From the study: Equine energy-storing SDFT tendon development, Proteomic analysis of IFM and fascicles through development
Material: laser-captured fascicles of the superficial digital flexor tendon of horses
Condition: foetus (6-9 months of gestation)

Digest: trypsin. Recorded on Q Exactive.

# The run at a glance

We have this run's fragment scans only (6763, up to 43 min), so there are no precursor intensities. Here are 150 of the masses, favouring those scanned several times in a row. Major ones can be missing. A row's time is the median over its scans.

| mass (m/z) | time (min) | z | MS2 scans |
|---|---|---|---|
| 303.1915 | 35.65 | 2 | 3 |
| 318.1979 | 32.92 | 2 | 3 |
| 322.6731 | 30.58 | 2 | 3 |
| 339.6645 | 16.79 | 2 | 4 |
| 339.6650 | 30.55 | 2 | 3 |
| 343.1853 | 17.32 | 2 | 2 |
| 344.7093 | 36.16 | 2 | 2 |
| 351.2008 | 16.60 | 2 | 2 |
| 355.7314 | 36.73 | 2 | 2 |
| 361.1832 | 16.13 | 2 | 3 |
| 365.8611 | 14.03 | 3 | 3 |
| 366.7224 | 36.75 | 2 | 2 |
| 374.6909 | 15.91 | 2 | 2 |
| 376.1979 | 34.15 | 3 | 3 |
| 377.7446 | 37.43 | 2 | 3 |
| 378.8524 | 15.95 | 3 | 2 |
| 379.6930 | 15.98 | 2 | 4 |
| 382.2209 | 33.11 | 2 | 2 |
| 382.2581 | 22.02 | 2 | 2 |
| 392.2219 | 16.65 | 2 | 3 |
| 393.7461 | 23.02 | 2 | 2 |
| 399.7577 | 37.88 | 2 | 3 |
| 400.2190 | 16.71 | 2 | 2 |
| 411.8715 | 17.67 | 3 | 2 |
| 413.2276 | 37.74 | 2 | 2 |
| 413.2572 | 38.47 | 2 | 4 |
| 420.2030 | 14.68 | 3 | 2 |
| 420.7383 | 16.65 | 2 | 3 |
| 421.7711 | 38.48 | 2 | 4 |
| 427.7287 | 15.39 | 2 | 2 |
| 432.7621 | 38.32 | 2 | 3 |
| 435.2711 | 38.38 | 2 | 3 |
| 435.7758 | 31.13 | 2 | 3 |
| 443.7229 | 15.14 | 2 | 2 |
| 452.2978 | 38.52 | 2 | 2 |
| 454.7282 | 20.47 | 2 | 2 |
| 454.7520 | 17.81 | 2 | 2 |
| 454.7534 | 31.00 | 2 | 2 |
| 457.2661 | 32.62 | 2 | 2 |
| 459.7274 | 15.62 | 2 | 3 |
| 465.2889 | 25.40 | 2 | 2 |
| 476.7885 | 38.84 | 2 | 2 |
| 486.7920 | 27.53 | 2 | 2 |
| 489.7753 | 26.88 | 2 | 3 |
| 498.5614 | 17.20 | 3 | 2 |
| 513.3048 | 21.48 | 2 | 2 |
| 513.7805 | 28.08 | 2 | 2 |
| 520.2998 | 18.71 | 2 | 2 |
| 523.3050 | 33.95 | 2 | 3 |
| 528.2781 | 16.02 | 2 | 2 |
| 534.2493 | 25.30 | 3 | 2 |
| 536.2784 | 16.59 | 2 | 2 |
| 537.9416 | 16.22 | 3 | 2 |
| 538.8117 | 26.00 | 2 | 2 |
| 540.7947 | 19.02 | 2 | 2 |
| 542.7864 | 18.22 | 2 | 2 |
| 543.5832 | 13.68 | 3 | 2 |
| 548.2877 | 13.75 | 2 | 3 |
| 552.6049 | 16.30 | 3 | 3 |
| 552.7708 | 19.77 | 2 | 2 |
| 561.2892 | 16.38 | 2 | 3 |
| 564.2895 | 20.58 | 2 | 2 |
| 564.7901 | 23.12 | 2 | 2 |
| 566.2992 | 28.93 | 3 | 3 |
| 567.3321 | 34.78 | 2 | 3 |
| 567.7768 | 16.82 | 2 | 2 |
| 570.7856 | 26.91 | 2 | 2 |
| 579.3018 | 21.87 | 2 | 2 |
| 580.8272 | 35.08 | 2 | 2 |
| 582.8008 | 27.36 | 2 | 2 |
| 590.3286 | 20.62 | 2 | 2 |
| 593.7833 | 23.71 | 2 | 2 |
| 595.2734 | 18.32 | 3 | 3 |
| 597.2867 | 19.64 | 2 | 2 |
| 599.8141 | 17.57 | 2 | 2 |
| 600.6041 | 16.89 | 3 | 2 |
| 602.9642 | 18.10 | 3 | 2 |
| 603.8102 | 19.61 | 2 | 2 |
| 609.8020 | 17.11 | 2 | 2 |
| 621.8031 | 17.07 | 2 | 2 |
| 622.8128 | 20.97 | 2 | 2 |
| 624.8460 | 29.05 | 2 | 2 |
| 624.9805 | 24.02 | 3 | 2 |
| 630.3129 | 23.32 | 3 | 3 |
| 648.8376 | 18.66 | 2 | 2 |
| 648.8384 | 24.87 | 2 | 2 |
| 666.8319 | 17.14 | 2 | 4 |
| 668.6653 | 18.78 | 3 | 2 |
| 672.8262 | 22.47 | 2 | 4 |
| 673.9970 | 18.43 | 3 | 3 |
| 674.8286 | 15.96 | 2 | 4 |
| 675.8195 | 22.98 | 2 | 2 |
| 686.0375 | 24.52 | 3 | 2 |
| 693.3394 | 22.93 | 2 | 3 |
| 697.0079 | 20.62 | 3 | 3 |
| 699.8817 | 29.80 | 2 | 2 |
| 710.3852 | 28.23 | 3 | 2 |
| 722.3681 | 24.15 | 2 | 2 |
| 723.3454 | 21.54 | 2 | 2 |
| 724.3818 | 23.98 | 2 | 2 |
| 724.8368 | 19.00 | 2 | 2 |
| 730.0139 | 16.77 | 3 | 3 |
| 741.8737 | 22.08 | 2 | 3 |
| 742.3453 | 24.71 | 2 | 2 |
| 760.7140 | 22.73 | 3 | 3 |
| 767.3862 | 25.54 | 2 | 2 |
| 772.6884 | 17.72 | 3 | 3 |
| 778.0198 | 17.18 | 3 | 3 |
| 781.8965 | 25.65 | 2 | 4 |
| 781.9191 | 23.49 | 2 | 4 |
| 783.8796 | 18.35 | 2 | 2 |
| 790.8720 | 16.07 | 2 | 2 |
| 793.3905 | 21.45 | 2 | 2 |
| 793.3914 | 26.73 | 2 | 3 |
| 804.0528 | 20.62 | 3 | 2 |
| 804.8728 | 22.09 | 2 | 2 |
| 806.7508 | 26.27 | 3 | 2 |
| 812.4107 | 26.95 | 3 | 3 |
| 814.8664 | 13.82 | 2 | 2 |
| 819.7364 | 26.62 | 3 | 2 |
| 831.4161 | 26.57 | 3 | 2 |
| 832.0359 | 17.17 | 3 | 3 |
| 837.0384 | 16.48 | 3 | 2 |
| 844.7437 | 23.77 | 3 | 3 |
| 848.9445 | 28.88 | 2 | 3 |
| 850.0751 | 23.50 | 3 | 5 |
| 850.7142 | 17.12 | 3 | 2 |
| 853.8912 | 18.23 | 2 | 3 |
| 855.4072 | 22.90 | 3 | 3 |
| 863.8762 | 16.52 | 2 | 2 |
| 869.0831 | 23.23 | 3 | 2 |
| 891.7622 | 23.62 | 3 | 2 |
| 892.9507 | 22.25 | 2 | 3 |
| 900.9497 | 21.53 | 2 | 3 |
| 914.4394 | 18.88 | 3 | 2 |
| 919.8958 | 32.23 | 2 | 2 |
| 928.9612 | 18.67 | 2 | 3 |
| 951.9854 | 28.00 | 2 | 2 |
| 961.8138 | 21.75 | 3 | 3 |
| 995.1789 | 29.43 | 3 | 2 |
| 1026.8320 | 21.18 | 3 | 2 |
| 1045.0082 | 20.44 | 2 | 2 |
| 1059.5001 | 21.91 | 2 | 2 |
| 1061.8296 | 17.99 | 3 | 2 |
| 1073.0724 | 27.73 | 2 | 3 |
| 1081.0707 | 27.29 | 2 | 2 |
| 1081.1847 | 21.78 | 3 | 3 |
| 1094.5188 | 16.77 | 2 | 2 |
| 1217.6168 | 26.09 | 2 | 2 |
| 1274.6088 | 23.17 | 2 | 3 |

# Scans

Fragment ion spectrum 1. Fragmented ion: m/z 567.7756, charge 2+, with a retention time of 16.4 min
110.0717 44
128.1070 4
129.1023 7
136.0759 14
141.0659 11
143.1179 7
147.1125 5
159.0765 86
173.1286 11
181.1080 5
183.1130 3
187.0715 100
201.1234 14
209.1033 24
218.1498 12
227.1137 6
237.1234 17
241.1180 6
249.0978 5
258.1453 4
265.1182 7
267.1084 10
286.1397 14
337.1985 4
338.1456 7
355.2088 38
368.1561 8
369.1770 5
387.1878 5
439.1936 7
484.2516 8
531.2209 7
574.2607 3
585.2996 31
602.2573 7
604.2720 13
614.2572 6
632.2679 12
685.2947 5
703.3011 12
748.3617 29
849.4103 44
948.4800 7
Identified fragments: y1 at 147.11, y2 at 218.15, y3 at 355.21, y4 at 484.25, y5 at 585.30, y6 at 748.36, y7 at 849.41, y8 at 948.48, b2 at 187.07, b3 at 286.14, b4 at 387.19, y1-H2O at 129.10, y2-NH3 at 201.12, y3-H2O at 337.20, b4-H2O at 369.18, a2 at 159.08, a3 at 258.15, int. HA-CO at 181.11, int. HA at 209.10, int. TY-CO at 237.12, int. EH-H2O at 249.10, int. TY at 265.12, int. EH at 267.11, int. EHA at 338.15, int. TEH at 368.16, int. TEHA at 439.19, int. YTEH at 531.22, immonium H at 110.07, immonium Y at 136.08
Proposed peptides:
1. DAVTYTEHAK (prob. 0.99)

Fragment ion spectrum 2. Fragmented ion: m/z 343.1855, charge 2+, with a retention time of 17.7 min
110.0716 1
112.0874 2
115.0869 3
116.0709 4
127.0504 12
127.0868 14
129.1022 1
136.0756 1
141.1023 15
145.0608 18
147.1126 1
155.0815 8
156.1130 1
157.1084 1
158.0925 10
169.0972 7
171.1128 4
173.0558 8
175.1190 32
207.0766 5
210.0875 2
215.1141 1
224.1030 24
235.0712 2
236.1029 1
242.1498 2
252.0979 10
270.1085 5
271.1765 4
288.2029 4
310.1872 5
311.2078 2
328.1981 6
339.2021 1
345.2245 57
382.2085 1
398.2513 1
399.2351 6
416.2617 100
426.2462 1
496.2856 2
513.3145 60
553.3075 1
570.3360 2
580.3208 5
Identified fragments: y1 at 175.12, y2 at 288.20, y3 at 345.22, y4 at 416.26, y5 at 513.31, y6 at 570.34, b2 at 173.06, b3 at 270.11, y1-H2O at 157.11, y1-NH3 at 158.09, y2-NH3 at 271.18, y3-NH3 at 328.20, y4-H2O at 398.25, y4-NH3 at 399.24, y5-NH3 at 496.29, y6-NH3 at 553.31, b3-H2O at 252.10, a2 at 145.06, int. GP-CO at 127.09, int. PA-CO at 141.10, int. GP at 155.08, int. PA at 169.10, int. GL at 171.11, int. AGL at 242.15, int. PAGL at 339.20, immonium R-NH3 at 112.09
Proposed peptides:
1. DGPAGLR (prob. 0.99)

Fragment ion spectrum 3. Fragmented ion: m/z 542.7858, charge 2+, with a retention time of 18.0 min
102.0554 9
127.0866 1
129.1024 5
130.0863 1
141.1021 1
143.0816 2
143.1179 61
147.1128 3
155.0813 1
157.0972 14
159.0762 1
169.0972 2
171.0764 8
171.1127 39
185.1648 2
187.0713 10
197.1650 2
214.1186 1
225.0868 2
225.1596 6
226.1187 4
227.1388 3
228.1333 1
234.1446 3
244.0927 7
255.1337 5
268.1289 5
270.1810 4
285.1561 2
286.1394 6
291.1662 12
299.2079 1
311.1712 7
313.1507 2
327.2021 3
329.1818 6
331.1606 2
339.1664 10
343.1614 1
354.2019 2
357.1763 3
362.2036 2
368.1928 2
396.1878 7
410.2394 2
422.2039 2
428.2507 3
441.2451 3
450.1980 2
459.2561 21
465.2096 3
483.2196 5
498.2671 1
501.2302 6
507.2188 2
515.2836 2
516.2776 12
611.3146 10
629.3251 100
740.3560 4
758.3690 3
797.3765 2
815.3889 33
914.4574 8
Identified fragments: y1 at 147.11, y2 at 234.14, y3 at 291.17, y4 at 362.20, y5 at 459.26, y6 at 516.28, y7 at 629.33, y8 at 758.37, y9 at 815.39, y10 at 914.46, b2 at 171.11, b3 at 270.18, b4 at 327.20, y1-H2O at 129.10, y1-NH3 at 130.09, y5-H2O at 441.25, y6-H2O at 498.27, y7-H2O at 611.31, y8-H2O at 740.36, y9-H2O at 797.38, a2 at 143.12, a4 at 299.21, int. GP-CO at 127.09, int. PA-CO at 141.10, int. P(+15.99)G-CO at 143.08, int. GP at 155.08, int. VG at 157.10, int. GE-CO at 159.08, int. PA at 169.10, int. P(+15.99)G at 171.08, int. GE at 187.07, int. GPA at 226.12, int. P(+15.99)GP at 268.13, int. VGE at 286.14, int. PAGS at 313.15, int. P(+15.99)GPA at 339.17, int. P(+15.99)GPAG at 396.19, int. P(+15.99)GPAGS at 483.22, immonium E at 102.06
Proposed peptides:
1. GLVGEP(+15.99)GPAGSK (prob. 0.90)

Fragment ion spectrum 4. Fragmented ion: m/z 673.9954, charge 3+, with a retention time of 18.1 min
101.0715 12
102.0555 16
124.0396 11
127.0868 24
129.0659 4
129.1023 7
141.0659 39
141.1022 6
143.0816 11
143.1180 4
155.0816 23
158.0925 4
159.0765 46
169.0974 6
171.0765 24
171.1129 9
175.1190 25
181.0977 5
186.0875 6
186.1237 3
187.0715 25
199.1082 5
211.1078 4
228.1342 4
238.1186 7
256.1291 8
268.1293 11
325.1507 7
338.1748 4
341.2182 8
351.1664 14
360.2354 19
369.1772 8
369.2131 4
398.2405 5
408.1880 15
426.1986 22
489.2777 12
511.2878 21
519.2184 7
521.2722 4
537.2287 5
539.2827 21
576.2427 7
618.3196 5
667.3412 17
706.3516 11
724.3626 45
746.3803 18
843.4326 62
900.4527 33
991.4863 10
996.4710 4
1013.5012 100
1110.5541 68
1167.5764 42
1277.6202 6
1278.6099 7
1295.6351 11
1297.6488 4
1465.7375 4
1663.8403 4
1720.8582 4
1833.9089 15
Identified fragments: y1 at 175.12, y3 at 360.24, y4 at 489.28, y5 at 618.32, y6^2 at 338.17, y7 at 746.38, y8 at 843.43, y9 at 900.45, y10 at 1013.50, y11 at 1110.55, y12 at 1167.58, y13 at 1295.64, y15 at 1465.74, y17 at 1663.84, y18 at 1720.86, y19 at 1833.91, b2 at 187.07, y1-NH3 at 158.09, y10-NH3 at 996.47, y13-H2O at 1277.62, y13-NH3 at 1278.61, y15-H2O^2 at 724.36, b6-H2O at 537.23, a2 at 159.08, int. GP-CO at 127.09, int. AG at 129.07, int. PA-CO at 141.10, int. P(+15.99)G-CO at 143.08, int. GI-CO at 143.12, int. GP at 155.08, int. PA at 169.10, int. P(+15.99)G at 171.08, int. GI at 171.11, int. PT-H2O at 181.10, int. QG at 186.09, int. GK at 186.12, int. PT at 199.11, int. PP(+15.99) at 211.11, int. GPT-H2O at 238.12, int. GPT at 256.13, int. P(+15.99)GP at 268.13, int. GPP(+15.99)G at 325.15, int. P(+15.99)GPT at 369.18, int. PTGI at 369.21, int. P(+15.99)GPTG at 426.20, int. P(+15.99)GPTGI at 539.28, immonium Q at 101.07, immonium E at 102.06
Proposed peptides:
1. GEP(+15.99)GPTGIQGPP(+15.99)GPAGEEGKR (prob. 0.85)

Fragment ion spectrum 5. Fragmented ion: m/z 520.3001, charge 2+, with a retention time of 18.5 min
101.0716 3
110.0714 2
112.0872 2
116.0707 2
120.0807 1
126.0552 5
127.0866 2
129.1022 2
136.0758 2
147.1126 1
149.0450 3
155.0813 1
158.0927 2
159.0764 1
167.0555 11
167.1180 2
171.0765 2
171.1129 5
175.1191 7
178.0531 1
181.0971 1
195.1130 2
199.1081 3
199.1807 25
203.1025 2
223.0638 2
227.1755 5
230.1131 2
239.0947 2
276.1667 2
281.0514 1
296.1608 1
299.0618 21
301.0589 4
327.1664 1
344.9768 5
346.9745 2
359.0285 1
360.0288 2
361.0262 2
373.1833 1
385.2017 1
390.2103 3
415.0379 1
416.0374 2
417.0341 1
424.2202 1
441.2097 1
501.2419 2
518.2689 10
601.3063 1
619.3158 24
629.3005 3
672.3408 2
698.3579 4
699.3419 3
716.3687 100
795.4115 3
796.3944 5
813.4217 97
Identified fragments: y1 at 175.12, y2 at 276.17, y3 at 390.21, y4 at 518.27, y5 at 619.32, y6 at 716.37, y7 at 813.42, b2 at 227.18, y1-NH3 at 158.09, y3-NH3 at 373.18, y4-NH3 at 501.24, y5-H2O at 601.31, y6-H2O at 698.36, y6-NH3 at 699.34, y7-H2O at 795.41, y7-NH3 at 796.39, a2 at 199.18, int. PP-CO at 167.12, int. PT-CO at 171.11, int. PT-H2O at 181.10, int. PP at 195.11, int. PT at 199.11, int. TQ at 230.11, int. PPT at 296.16, int. PTQ at 327.17, int. PPTQ at 424.22, int. PTQN at 441.21, immonium Q at 101.07, immonium R-NH3 at 112.09
Proposed peptides:
1. LLPPTQNTR (prob. 0.99)

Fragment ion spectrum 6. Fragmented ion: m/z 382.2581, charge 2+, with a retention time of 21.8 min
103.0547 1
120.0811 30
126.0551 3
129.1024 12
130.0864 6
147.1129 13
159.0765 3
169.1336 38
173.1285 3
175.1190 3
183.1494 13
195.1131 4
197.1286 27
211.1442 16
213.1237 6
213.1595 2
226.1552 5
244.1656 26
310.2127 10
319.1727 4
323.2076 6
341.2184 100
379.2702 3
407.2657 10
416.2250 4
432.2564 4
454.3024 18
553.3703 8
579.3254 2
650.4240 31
Identified fragments: y1 at 147.11, y2 at 244.17, y3 at 341.22, y4 at 454.30, y5 at 553.37, y6 at 650.42, b2 at 211.14, b3 at 310.21, y1-H2O at 129.10, y1-NH3 at 130.09, y2-H2O at 226.16, y3-H2O at 323.21, a2 at 183.15, int. PV-CO at 169.13, int. PP at 195.11, int. PV at 197.13, int. VL at 213.16, int. PVLP at 407.27
Proposed peptides:
1. LPVLPPK (prob. 0.99)

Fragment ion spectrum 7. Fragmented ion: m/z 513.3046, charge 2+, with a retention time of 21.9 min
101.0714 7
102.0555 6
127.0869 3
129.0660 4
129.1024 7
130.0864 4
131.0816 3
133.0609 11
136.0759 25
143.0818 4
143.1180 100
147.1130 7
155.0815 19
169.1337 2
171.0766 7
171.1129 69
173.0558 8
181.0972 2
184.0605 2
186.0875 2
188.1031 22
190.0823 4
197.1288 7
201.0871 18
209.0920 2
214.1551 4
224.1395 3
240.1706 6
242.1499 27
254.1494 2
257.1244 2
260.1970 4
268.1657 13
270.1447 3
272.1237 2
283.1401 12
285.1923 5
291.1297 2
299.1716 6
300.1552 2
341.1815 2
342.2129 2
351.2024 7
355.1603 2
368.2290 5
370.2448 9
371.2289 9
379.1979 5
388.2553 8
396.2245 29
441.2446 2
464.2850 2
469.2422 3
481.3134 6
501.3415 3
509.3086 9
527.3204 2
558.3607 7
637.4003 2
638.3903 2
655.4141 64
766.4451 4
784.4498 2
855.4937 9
Identified fragments: y1 at 147.11, y2 at 260.20, y3 at 388.26, y4 at 501.34, y5 at 558.36, y6 at 655.41, y7 at 784.45, y8 at 855.49, b2 at 171.11, b3 at 242.15, y1-H2O at 129.10, y1-NH3 at 130.09, y3-H2O at 370.24, y3-NH3 at 371.23, y6-NH3 at 638.39, y7-H2O at 766.45, b3-H2O at 224.14, a2 at 143.12, a3 at 214.16, int. PG-CO at 127.09, int. PG at 155.08, int. AE at 201.09, int. PGI at 268.17, int. GIQ at 299.17, int. VAE at 300.16, int. AEPG at 355.16, int. PGIQ at 396.22, int. PGIQL at 509.31, immonium Q at 101.07, immonium E at 102.06
Proposed peptides:
1. AVAEPGIQLK (prob. 0.99)

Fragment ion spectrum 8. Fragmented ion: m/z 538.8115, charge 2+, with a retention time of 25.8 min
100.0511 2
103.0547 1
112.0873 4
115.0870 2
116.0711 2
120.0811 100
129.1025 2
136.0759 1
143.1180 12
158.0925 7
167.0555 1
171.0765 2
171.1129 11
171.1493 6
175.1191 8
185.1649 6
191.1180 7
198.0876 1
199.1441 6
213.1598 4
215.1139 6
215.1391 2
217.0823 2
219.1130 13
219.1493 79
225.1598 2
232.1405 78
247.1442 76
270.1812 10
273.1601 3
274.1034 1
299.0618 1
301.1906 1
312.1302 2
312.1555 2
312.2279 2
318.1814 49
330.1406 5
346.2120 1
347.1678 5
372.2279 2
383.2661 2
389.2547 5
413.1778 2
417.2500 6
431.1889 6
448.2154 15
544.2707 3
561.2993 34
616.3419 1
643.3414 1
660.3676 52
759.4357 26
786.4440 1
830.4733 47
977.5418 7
Identified fragments: y1 at 175.12, y2 at 232.14, y3 at 347.17, y4 at 448.22, y5 at 561.30, y6 at 660.37, y7 at 759.44, y8 at 830.47, y9 at 977.54, b2 at 247.14, b3 at 318.18, b4 at 417.25, y1-NH3 at 158.09, y2-NH3 at 215.11, y3-NH3 at 330.14, y4-NH3 at 431.19, y5-NH3 at 544.27, y6-NH3 at 643.34, a2 at 219.15, a4 at 389.25, int. AV-CO at 143.12, int. AV at 171.11, int. VV-CO at 171.15, int. VI-CO at 185.16, int. FA-CO at 191.12, int. VV at 199.14, int. VI at 213.16, int. IT at 215.14, int. TD at 217.08, int. FA at 219.11, int. AVV at 270.18, int. TDG at 274.10, int. VVI at 312.23, int. AVVI at 383.27, immonium R-NH3 at 112.09, immonium F at 120.08
Proposed peptides:
1. VFAVVITDGR (prob. 0.99)

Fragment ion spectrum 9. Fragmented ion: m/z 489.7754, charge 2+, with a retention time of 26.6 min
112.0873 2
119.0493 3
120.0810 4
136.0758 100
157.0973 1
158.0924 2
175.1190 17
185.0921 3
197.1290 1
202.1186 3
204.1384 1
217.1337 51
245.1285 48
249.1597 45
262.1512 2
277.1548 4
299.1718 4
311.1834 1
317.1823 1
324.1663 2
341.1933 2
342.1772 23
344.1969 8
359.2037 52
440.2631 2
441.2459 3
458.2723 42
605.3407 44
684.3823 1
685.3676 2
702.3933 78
Identified fragments: y1 at 175.12, y2 at 262.15, y3 at 359.20, y4 at 458.27, y5 at 605.34, y6 at 702.39, b2 at 277.15, y1-NH3 at 158.09, y3-H2O at 341.19, y3-NH3 at 342.18, y4-H2O at 440.26, y4-NH3 at 441.25, y6-H2O at 684.38, y6-NH3 at 685.37, a2 at 249.16, int. PS-CO at 157.10, int. PS at 185.09, int. VP at 197.13, int. PF-CO at 217.13, int. PF at 245.13, int. PFV at 344.20, immonium R-NH3 at 112.09, immonium F at 120.08, immonium Y at 136.08
Proposed peptides:
1. YLPFVPSR (prob. 0.99)

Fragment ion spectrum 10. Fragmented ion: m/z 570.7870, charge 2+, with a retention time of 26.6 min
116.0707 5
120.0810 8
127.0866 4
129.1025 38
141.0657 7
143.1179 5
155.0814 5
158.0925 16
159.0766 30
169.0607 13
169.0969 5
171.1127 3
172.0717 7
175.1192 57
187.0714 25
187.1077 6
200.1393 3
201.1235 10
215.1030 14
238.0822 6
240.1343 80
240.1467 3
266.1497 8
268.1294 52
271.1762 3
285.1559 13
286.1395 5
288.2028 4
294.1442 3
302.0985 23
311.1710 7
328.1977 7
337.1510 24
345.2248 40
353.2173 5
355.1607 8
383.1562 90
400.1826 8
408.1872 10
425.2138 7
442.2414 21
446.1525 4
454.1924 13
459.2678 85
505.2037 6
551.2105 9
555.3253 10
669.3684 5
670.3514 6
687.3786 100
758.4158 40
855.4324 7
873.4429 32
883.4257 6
Identified fragments: y1 at 175.12, y2 at 288.20, y3 at 345.22, y4 at 459.27, y6 at 687.38, y7 at 758.42, y8 at 873.44, b2 at 169.06, b3 at 268.13, b4 at 383.16, b5 at 454.19, y1-NH3 at 158.09, y2-NH3 at 271.18, y3-NH3 at 328.20, y4-NH3 at 442.24, y5-NH3 at 555.33, y6-H2O at 669.37, y6-NH3 at 670.35, y8-H2O at 855.43, b6-H2O at 551.21, a2 at 141.07, a3 at 240.13, a4 at 355.16, int. GL-CO at 143.12, int. DA-CO at 159.08, int. GL at 171.11, int. NG at 172.07, int. DA at 187.07, int. VD-CO at 187.11, int. VD at 215.10, int. ING at 285.16, int. VDA at 286.14, int. DAD at 302.10, int. DING at 400.18
Proposed peptides:
1. (-17.03)-QGVDADINGLR (prob. 0.99)

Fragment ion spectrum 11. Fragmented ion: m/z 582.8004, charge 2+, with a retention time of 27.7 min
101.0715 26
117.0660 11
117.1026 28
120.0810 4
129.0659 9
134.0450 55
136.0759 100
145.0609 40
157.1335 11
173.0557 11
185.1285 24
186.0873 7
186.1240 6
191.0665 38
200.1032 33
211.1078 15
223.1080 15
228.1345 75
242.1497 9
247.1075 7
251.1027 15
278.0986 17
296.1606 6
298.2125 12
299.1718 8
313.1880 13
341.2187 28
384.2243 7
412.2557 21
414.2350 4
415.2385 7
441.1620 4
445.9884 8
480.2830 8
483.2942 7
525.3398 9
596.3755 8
Identified fragments: y1 at 134.05, y2 at 191.07, y3 at 278.10, y4 at 441.16, b2 at 228.13, b3 at 341.22, b4 at 412.26, b5 at 525.34, b6 at 596.38, y2-H2O at 173.06, b2-NH3 at 211.11, int. SG-CO at 117.07, int. SG at 145.06, int. IA-CO at 157.13, int. IA at 185.13, int. AQ at 200.10, int. YS-CO at 223.11, int. QI at 242.15, int. YS at 251.10, int. IAL at 298.21, int. QIA at 313.19, int. ALAQ at 384.22, immonium Q at 101.07, immonium Y at 136.08
Proposed peptides:
1. VQIALAQYSGD (prob. 0.99)

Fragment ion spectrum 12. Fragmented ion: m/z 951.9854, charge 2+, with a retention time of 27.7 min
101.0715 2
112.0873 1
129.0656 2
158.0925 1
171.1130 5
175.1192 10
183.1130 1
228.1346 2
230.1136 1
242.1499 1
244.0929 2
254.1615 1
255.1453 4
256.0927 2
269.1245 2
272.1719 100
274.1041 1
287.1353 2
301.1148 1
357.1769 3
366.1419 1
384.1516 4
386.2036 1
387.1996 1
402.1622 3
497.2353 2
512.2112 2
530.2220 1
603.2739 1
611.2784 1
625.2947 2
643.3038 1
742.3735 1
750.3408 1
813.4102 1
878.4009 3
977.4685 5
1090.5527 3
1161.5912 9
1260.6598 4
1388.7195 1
Identified fragments: y1 at 175.12, y2 at 272.17, y3 at 387.20, y5 at 603.27, y6 at 750.34, y7 at 878.40, y8 at 977.47, y9 at 1090.55, y10 at 1161.59, y11 at 1260.66, y12 at 1388.72, b2 at 171.11, b3 at 242.15, b4 at 357.18, b7 at 643.30, b8 at 742.37, b9 at 813.41, y1-NH3 at 158.09, y2-H2O at 254.16, y2-NH3 at 255.15, b6-H2O at 497.24, b7-H2O at 625.29, int. GA at 129.07, int. QV at 228.13, int. TQ at 230.11, int. GAD at 244.09, int. DGT-H2O at 256.09, int. GTQ-H2O at 269.12, int. DGT at 274.10, int. GTQ at 287.14, int. GADG at 301.11, int. GTQV at 386.20, int. DGTQ at 402.16, immonium Q at 101.07, immonium R-NH3 at 112.09
Proposed peptides:
1. IGADGTQVAIVQFTDDPR (prob. 0.99)

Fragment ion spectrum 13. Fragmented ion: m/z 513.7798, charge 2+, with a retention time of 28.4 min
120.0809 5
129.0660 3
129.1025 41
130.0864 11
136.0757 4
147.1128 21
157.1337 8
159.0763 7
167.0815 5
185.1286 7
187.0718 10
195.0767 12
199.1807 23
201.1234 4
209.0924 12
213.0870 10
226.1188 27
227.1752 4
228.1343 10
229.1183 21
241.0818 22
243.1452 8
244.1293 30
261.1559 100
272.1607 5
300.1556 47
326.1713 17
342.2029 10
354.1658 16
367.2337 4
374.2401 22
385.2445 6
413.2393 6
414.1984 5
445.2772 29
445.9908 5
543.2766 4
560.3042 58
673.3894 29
Identified fragments: y1 at 147.11, y2 at 261.16, y3 at 374.24, y4 at 445.28, y5 at 560.30, y6 at 673.39, b2 at 241.08, b3 at 354.17, y1-H2O at 129.10, y1-NH3 at 130.09, y2-H2O at 243.15, y2-NH3 at 244.13, y5-NH3 at 543.28, a2 at 213.09, a3 at 326.17, int. AI-CO at 157.13, int. DA-CO at 159.08, int. AI at 185.13, int. DA at 187.07, int. II-CO at 199.18, int. ID-CO at 201.12, int. II at 227.18, int. IN at 228.13, int. ID at 229.12, int. IDA at 300.16, int. IID at 342.20, int. IIDA at 413.24, int. DAIN at 414.20
Proposed peptides:
1. (-17.03)-QEIIDAINK (prob. 0.99)

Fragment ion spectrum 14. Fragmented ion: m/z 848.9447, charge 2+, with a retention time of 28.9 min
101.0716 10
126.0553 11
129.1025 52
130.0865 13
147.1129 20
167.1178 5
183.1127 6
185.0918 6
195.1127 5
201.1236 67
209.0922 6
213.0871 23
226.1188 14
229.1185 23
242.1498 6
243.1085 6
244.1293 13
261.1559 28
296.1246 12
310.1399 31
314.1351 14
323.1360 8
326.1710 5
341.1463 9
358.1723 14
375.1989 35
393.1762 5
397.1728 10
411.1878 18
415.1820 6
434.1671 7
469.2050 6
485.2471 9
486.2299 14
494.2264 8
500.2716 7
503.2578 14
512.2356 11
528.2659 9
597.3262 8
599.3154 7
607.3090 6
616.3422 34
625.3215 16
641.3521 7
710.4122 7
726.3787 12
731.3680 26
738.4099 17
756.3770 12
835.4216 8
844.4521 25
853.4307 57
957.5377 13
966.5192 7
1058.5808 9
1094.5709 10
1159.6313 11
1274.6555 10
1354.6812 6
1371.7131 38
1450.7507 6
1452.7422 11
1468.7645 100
Identified fragments: y1 at 147.11, y2 at 261.16, y3 at 375.20, y4 at 503.26, y5 at 616.34, y6 at 731.37, y7 at 844.45, y8 at 957.54, y9 at 1058.58, y10 at 1159.63, y11 at 1274.66, y12 at 1371.71, y13 at 1468.76, b2 at 229.12, b3 at 326.17, b8 at 853.43, b9 at 966.52, y1-H2O at 129.10, y1-NH3 at 130.09, y2-NH3 at 244.13, y3-NH3 at 358.17, y4-H2O at 485.25, y4-NH3 at 486.23, y5-NH3 at 599.32, y12-NH3 at 1354.68, y13-H2O at 1450.75, y13-NH3^2 at 726.38, b8-H2O at 835.42, a2 at 201.12, int. PP-CO at 167.12, int. PD-CO at 185.09, int. PP at 195.11, int. PD at 213.09, int. LQ at 242.15, int. QN at 243.11, int. PDT-H2O at 296.12, int. PPD at 310.14, int. PDT at 314.14, int. PPDT at 411.19, int. PDTT at 415.18, int. PPDTT at 512.24, int. PDTTL at 528.27, int. PPDTTL at 625.32, int. PDTTLL at 641.35, immonium Q at 101.07
Proposed peptides:
1. DLPPDTTLLDLQNNK (prob. 0.99)

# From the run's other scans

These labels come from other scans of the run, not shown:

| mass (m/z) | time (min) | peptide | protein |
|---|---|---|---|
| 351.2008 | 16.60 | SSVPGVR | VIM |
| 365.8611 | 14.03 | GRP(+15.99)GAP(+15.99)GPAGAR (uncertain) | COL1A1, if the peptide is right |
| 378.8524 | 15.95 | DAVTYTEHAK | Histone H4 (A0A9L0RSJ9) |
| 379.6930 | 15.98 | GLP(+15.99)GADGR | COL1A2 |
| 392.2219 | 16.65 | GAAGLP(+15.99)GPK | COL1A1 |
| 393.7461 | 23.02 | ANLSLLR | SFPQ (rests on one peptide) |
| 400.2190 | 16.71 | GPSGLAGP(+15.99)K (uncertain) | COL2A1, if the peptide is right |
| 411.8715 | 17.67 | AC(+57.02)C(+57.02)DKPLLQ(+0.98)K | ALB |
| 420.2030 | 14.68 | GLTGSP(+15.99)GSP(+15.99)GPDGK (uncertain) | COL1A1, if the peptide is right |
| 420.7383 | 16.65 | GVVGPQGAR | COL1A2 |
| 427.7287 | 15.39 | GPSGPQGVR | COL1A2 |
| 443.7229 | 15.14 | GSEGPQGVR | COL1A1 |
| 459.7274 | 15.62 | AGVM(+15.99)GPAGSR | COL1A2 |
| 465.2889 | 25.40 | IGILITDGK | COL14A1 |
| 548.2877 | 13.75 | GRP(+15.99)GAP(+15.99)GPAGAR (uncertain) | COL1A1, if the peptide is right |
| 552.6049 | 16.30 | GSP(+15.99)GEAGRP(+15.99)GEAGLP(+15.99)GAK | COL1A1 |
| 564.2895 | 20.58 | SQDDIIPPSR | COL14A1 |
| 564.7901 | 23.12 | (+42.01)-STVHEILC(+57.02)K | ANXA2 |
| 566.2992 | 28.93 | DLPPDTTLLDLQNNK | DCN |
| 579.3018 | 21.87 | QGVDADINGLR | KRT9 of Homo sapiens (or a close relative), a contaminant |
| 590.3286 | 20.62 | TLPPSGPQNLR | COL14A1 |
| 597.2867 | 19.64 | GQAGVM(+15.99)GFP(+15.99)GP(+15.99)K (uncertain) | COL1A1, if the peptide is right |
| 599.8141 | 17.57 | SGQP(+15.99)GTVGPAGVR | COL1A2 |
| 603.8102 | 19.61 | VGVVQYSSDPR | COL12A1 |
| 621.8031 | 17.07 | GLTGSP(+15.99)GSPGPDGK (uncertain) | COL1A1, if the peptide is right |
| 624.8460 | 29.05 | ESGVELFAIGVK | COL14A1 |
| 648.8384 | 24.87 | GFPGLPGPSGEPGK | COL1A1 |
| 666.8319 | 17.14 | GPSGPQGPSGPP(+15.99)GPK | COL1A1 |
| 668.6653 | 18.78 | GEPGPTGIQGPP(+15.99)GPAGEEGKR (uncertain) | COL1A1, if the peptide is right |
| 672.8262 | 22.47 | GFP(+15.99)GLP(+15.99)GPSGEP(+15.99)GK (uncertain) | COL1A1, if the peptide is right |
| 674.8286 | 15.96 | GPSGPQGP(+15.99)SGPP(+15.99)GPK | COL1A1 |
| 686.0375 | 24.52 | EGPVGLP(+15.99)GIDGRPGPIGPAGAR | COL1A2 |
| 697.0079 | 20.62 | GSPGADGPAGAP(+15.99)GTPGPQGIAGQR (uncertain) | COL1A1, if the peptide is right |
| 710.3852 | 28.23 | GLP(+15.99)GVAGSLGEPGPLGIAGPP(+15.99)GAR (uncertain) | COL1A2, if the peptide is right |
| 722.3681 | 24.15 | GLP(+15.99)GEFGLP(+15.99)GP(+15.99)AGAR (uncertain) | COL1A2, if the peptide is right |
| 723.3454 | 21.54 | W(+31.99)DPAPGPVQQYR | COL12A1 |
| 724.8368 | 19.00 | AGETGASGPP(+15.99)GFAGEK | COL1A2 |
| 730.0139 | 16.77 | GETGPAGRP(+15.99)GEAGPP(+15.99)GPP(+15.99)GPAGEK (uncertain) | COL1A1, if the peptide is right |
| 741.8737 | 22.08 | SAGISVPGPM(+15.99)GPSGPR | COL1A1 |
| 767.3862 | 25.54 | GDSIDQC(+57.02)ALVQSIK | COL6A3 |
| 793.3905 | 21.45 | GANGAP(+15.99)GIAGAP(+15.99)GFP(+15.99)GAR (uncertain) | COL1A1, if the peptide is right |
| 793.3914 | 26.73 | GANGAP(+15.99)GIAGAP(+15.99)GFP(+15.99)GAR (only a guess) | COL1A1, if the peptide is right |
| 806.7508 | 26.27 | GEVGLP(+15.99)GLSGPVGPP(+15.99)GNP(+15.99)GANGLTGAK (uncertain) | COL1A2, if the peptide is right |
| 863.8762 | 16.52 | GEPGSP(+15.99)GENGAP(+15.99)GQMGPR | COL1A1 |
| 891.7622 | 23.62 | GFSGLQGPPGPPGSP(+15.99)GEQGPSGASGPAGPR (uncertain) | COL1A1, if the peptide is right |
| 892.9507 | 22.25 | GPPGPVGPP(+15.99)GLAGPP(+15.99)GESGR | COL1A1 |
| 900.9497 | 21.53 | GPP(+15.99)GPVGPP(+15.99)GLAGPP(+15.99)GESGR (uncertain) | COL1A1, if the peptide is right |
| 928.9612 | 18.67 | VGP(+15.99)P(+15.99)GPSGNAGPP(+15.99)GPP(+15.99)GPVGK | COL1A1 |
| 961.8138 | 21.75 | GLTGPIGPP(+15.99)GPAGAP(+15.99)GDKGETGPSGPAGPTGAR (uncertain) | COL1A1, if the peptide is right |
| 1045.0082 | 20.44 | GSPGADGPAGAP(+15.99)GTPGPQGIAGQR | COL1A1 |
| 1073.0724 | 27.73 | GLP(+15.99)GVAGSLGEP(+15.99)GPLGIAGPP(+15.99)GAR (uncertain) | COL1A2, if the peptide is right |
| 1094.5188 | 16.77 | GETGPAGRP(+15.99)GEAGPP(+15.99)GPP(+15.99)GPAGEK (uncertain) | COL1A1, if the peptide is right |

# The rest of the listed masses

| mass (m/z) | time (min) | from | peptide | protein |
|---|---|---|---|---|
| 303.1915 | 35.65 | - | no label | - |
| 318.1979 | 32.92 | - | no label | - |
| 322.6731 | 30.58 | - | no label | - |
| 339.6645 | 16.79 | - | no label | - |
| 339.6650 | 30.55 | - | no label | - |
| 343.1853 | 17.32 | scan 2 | DGPAGLR | COL11A1 |
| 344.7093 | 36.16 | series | probably an ethoxylated polymer, in a series 44.026 Da apart in neutral mass | - |
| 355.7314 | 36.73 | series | probably an ethoxylated polymer, in a series 44.026 Da apart in neutral mass | - |
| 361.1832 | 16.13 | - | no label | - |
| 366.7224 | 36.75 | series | probably an ethoxylated polymer, in a series 44.026 Da apart in neutral mass | - |
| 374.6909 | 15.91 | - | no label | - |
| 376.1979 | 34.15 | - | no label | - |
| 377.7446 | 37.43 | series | probably an ethoxylated polymer, in a series 44.026 Da apart in neutral mass | - |
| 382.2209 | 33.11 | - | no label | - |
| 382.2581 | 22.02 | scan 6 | LPVLPPK | OGN |
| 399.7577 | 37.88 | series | probably an ethoxylated polymer, in a series 44.026 Da apart in neutral mass | - |
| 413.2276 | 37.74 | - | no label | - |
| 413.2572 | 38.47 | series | probably an ethoxylated polymer, in a series 44.026 Da apart in neutral mass | - |
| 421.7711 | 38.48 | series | probably an ethoxylated polymer, in a series 44.026 Da apart in neutral mass | - |
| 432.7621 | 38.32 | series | probably an ethoxylated polymer, in a series 44.026 Da apart in neutral mass | - |
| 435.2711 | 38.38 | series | probably an ethoxylated polymer, in a series 44.026 Da apart in neutral mass | - |
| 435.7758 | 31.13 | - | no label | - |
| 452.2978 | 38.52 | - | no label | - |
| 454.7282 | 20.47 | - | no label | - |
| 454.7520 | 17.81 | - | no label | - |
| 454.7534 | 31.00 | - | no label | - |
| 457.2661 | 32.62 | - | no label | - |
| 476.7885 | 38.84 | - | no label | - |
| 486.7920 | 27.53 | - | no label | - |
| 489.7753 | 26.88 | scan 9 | YLPFVPSR | FMOD |
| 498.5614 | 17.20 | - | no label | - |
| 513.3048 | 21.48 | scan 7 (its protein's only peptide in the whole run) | AVAEPGIQLK | COMP (rests on one peptide) |
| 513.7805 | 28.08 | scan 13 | (-17.03)-QEIIDAINK | COL6A3 |
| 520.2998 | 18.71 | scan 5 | LLPPTQNTR | COL6A1 |
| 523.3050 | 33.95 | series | probably an ethoxylated polymer, in a series 44.026 Da apart in neutral mass | - |
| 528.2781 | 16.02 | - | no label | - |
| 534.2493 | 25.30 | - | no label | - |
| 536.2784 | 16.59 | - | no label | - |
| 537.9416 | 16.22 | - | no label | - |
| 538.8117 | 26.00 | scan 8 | VFAVVITDGR | COL6A2 |
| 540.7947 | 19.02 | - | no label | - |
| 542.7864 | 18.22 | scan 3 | GLVGEP(+15.99)GPAGSK | COL1A2 |
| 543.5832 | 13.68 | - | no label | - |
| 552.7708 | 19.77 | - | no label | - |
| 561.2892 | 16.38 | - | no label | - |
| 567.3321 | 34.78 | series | probably an ethoxylated polymer, in a series 44.026 Da apart in neutral mass | - |
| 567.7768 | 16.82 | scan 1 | DAVTYTEHAK | Histone H4 (A0A9L0RSJ9) |
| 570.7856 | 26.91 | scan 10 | (-17.03)-QGVDADINGLR | KRT9 of Homo sapiens (or a close relative), a contaminant |
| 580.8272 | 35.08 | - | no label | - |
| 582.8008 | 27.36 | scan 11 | VQIALAQYSGD | COL12A1 |
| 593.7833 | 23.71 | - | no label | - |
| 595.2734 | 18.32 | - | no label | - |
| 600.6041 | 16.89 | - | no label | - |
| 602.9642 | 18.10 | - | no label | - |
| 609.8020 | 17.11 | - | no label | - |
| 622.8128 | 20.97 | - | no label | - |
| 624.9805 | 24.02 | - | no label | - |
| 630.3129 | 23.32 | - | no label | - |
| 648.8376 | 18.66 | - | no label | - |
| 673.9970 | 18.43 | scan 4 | GEP(+15.99)GPTGIQGPP(+15.99)GPAGEEGKR | COL1A1 |
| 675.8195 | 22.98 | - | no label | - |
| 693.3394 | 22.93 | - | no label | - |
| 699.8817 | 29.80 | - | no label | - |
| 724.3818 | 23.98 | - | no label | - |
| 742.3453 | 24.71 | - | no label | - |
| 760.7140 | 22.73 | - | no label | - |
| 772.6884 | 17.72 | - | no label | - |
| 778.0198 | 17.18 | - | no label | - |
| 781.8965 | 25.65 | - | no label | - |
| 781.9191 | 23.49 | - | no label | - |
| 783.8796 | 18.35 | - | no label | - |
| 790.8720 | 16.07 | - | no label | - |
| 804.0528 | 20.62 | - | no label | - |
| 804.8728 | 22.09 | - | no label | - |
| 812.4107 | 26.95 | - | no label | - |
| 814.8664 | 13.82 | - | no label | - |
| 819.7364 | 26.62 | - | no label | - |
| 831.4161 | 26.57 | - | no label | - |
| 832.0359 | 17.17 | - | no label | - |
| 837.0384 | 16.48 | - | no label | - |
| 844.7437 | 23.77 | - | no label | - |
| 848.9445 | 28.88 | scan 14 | DLPPDTTLLDLQNNK | DCN |
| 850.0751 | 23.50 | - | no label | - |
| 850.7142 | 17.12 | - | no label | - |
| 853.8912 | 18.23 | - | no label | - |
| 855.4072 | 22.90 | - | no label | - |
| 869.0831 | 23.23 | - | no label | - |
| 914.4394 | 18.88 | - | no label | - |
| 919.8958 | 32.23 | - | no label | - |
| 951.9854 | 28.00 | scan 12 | IGADGTQVAIVQFTDDPR | COL14A1 |
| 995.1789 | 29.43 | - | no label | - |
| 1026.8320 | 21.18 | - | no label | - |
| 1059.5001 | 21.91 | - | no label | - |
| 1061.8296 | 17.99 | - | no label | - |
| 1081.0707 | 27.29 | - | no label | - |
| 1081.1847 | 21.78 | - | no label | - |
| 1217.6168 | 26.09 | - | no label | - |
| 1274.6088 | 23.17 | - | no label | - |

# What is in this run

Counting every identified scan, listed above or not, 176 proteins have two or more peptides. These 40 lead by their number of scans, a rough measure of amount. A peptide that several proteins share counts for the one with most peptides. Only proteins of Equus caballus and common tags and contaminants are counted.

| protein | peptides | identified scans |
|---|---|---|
| Collagen type I alpha 1 chain (COL1A1, A0A9L0RB71) | 83 | 395 |
| Collagen type I alpha 2 chain (COL1A2, F6RTI8) | 75 | 251 |
| Collagen alpha-1(XII) chain (COL12A1, A0A3Q2HPX3) | 89 | 119 |
| Collagen alpha-3(VI) chain (COL6A3, A0A5F5PTP6) | 68 | 78 |
| Collagen alpha-1(XIV) chain (COL14A1, A0A9L0RD15) | 49 | 72 |
| Albumin (ALB, P35747) | 38 | 58 |
| Trypsin (P00761, Sus scrofa), a common contaminant | 5 | 43 |
| Vimentin (VIM, F7B5C4) | 30 | 39 |
| Serotransferrin (TF, P27425) | 28 | 33 |
| Decorin (DCN, O46542) | 17 | 32 |
| Alpha-fetoprotein (AFP, P49066) | 23 | 29 |
| Actin, cytoplasmic 1 (ACTB, P60708) | 17 | 27 |
| Prelamin-A/C (LMNA, A0A9L0R6R8) | 24 | 25 |
| Collagen alpha-2(VI) chain (COL6A2, A0A9L0T114) | 20 | 23 |
| Collagen alpha-1(VI) chain (COL6A1, A0A3Q2KM06) | 16 | 23 |
| Keratin, type I cytoskeletal 10 (KRT10, P13645, Homo sapiens), a common contaminant | 18 | 20 |
| Collagen type II alpha 1 chain (COL2A1, A0A5F5PIB7) | 15 | 19 |
| Cytoskeleton associated protein 4 (CKAP4, F6VUR4) | 16 | 17 |
| Collagen type V alpha 2 chain (COL5A2, A0A9L0RVK7) | 14 | 17 |
| Annexin (ANXA2, A0A9L0RJG1) | 13 | 15 |
| Fibromodulin (FMOD, A2Q126) | 7 | 15 |
| Keratin, type II cytoskeletal 2 epidermal (KRT2, P35908, Homo sapiens), a common contaminant | 14 | 14 |
| Mimecan (OGN, F6PVJ6) | 10 | 14 |
| Protein disulfide-isomerase (P4HB, A0A9L0RNA6) | 11 | 13 |
| Keratin, type II cytoskeletal 1 (KRT1, P04264, Homo sapiens), a common contaminant | 11 | 12 |
| Keratocan (KERA, A0A3Q2H3R3) | 10 | 12 |
| Collagen type V alpha 1 chain (COL5A1, A0A5F5PRZ7) | 9 | 11 |
| Tubulin beta chain (TUBB, A0A3Q2HLJ4) | 9 | 11 |
| AHNAK nucleoprotein (AHNAK, A0A3Q2HJF2) | 10 | 10 |
| phosphopyruvate hydratase (ENO1, A0A3Q2IEM4) | 10 | 10 |
| Peroxiredoxin-1 (PRDX1, F6S6J4) | 9 | 10 |
| Serpin H1 (SERPINH1, A0A9L0RZN5) | 9 | 10 |
| Keratin, type I cytoskeletal 9 (KRT9, P35527, Homo sapiens), a common contaminant | 8 | 10 |
| Protein disulfide-isomerase (PDIA3, A0A9L0SBW6) | 9 | 9 |
| Endoplasmic reticulum chaperone BIP (HSPA5, F6YG82) | 9 | 9 |
| Galectin (A0A9L0RP68) | 5 | 9 |
| Gelsolin (GSN, Q28372) | 7 | 8 |
| Annexin (ANXA5, A0A3Q2I5B6) | 7 | 8 |
| Elongation factor 1-alpha 1 (EEF1A1, A2Q0Z0) | 6 | 8 |
| Histone H4 (A0A9L0RSJ9) | 6 | 8 |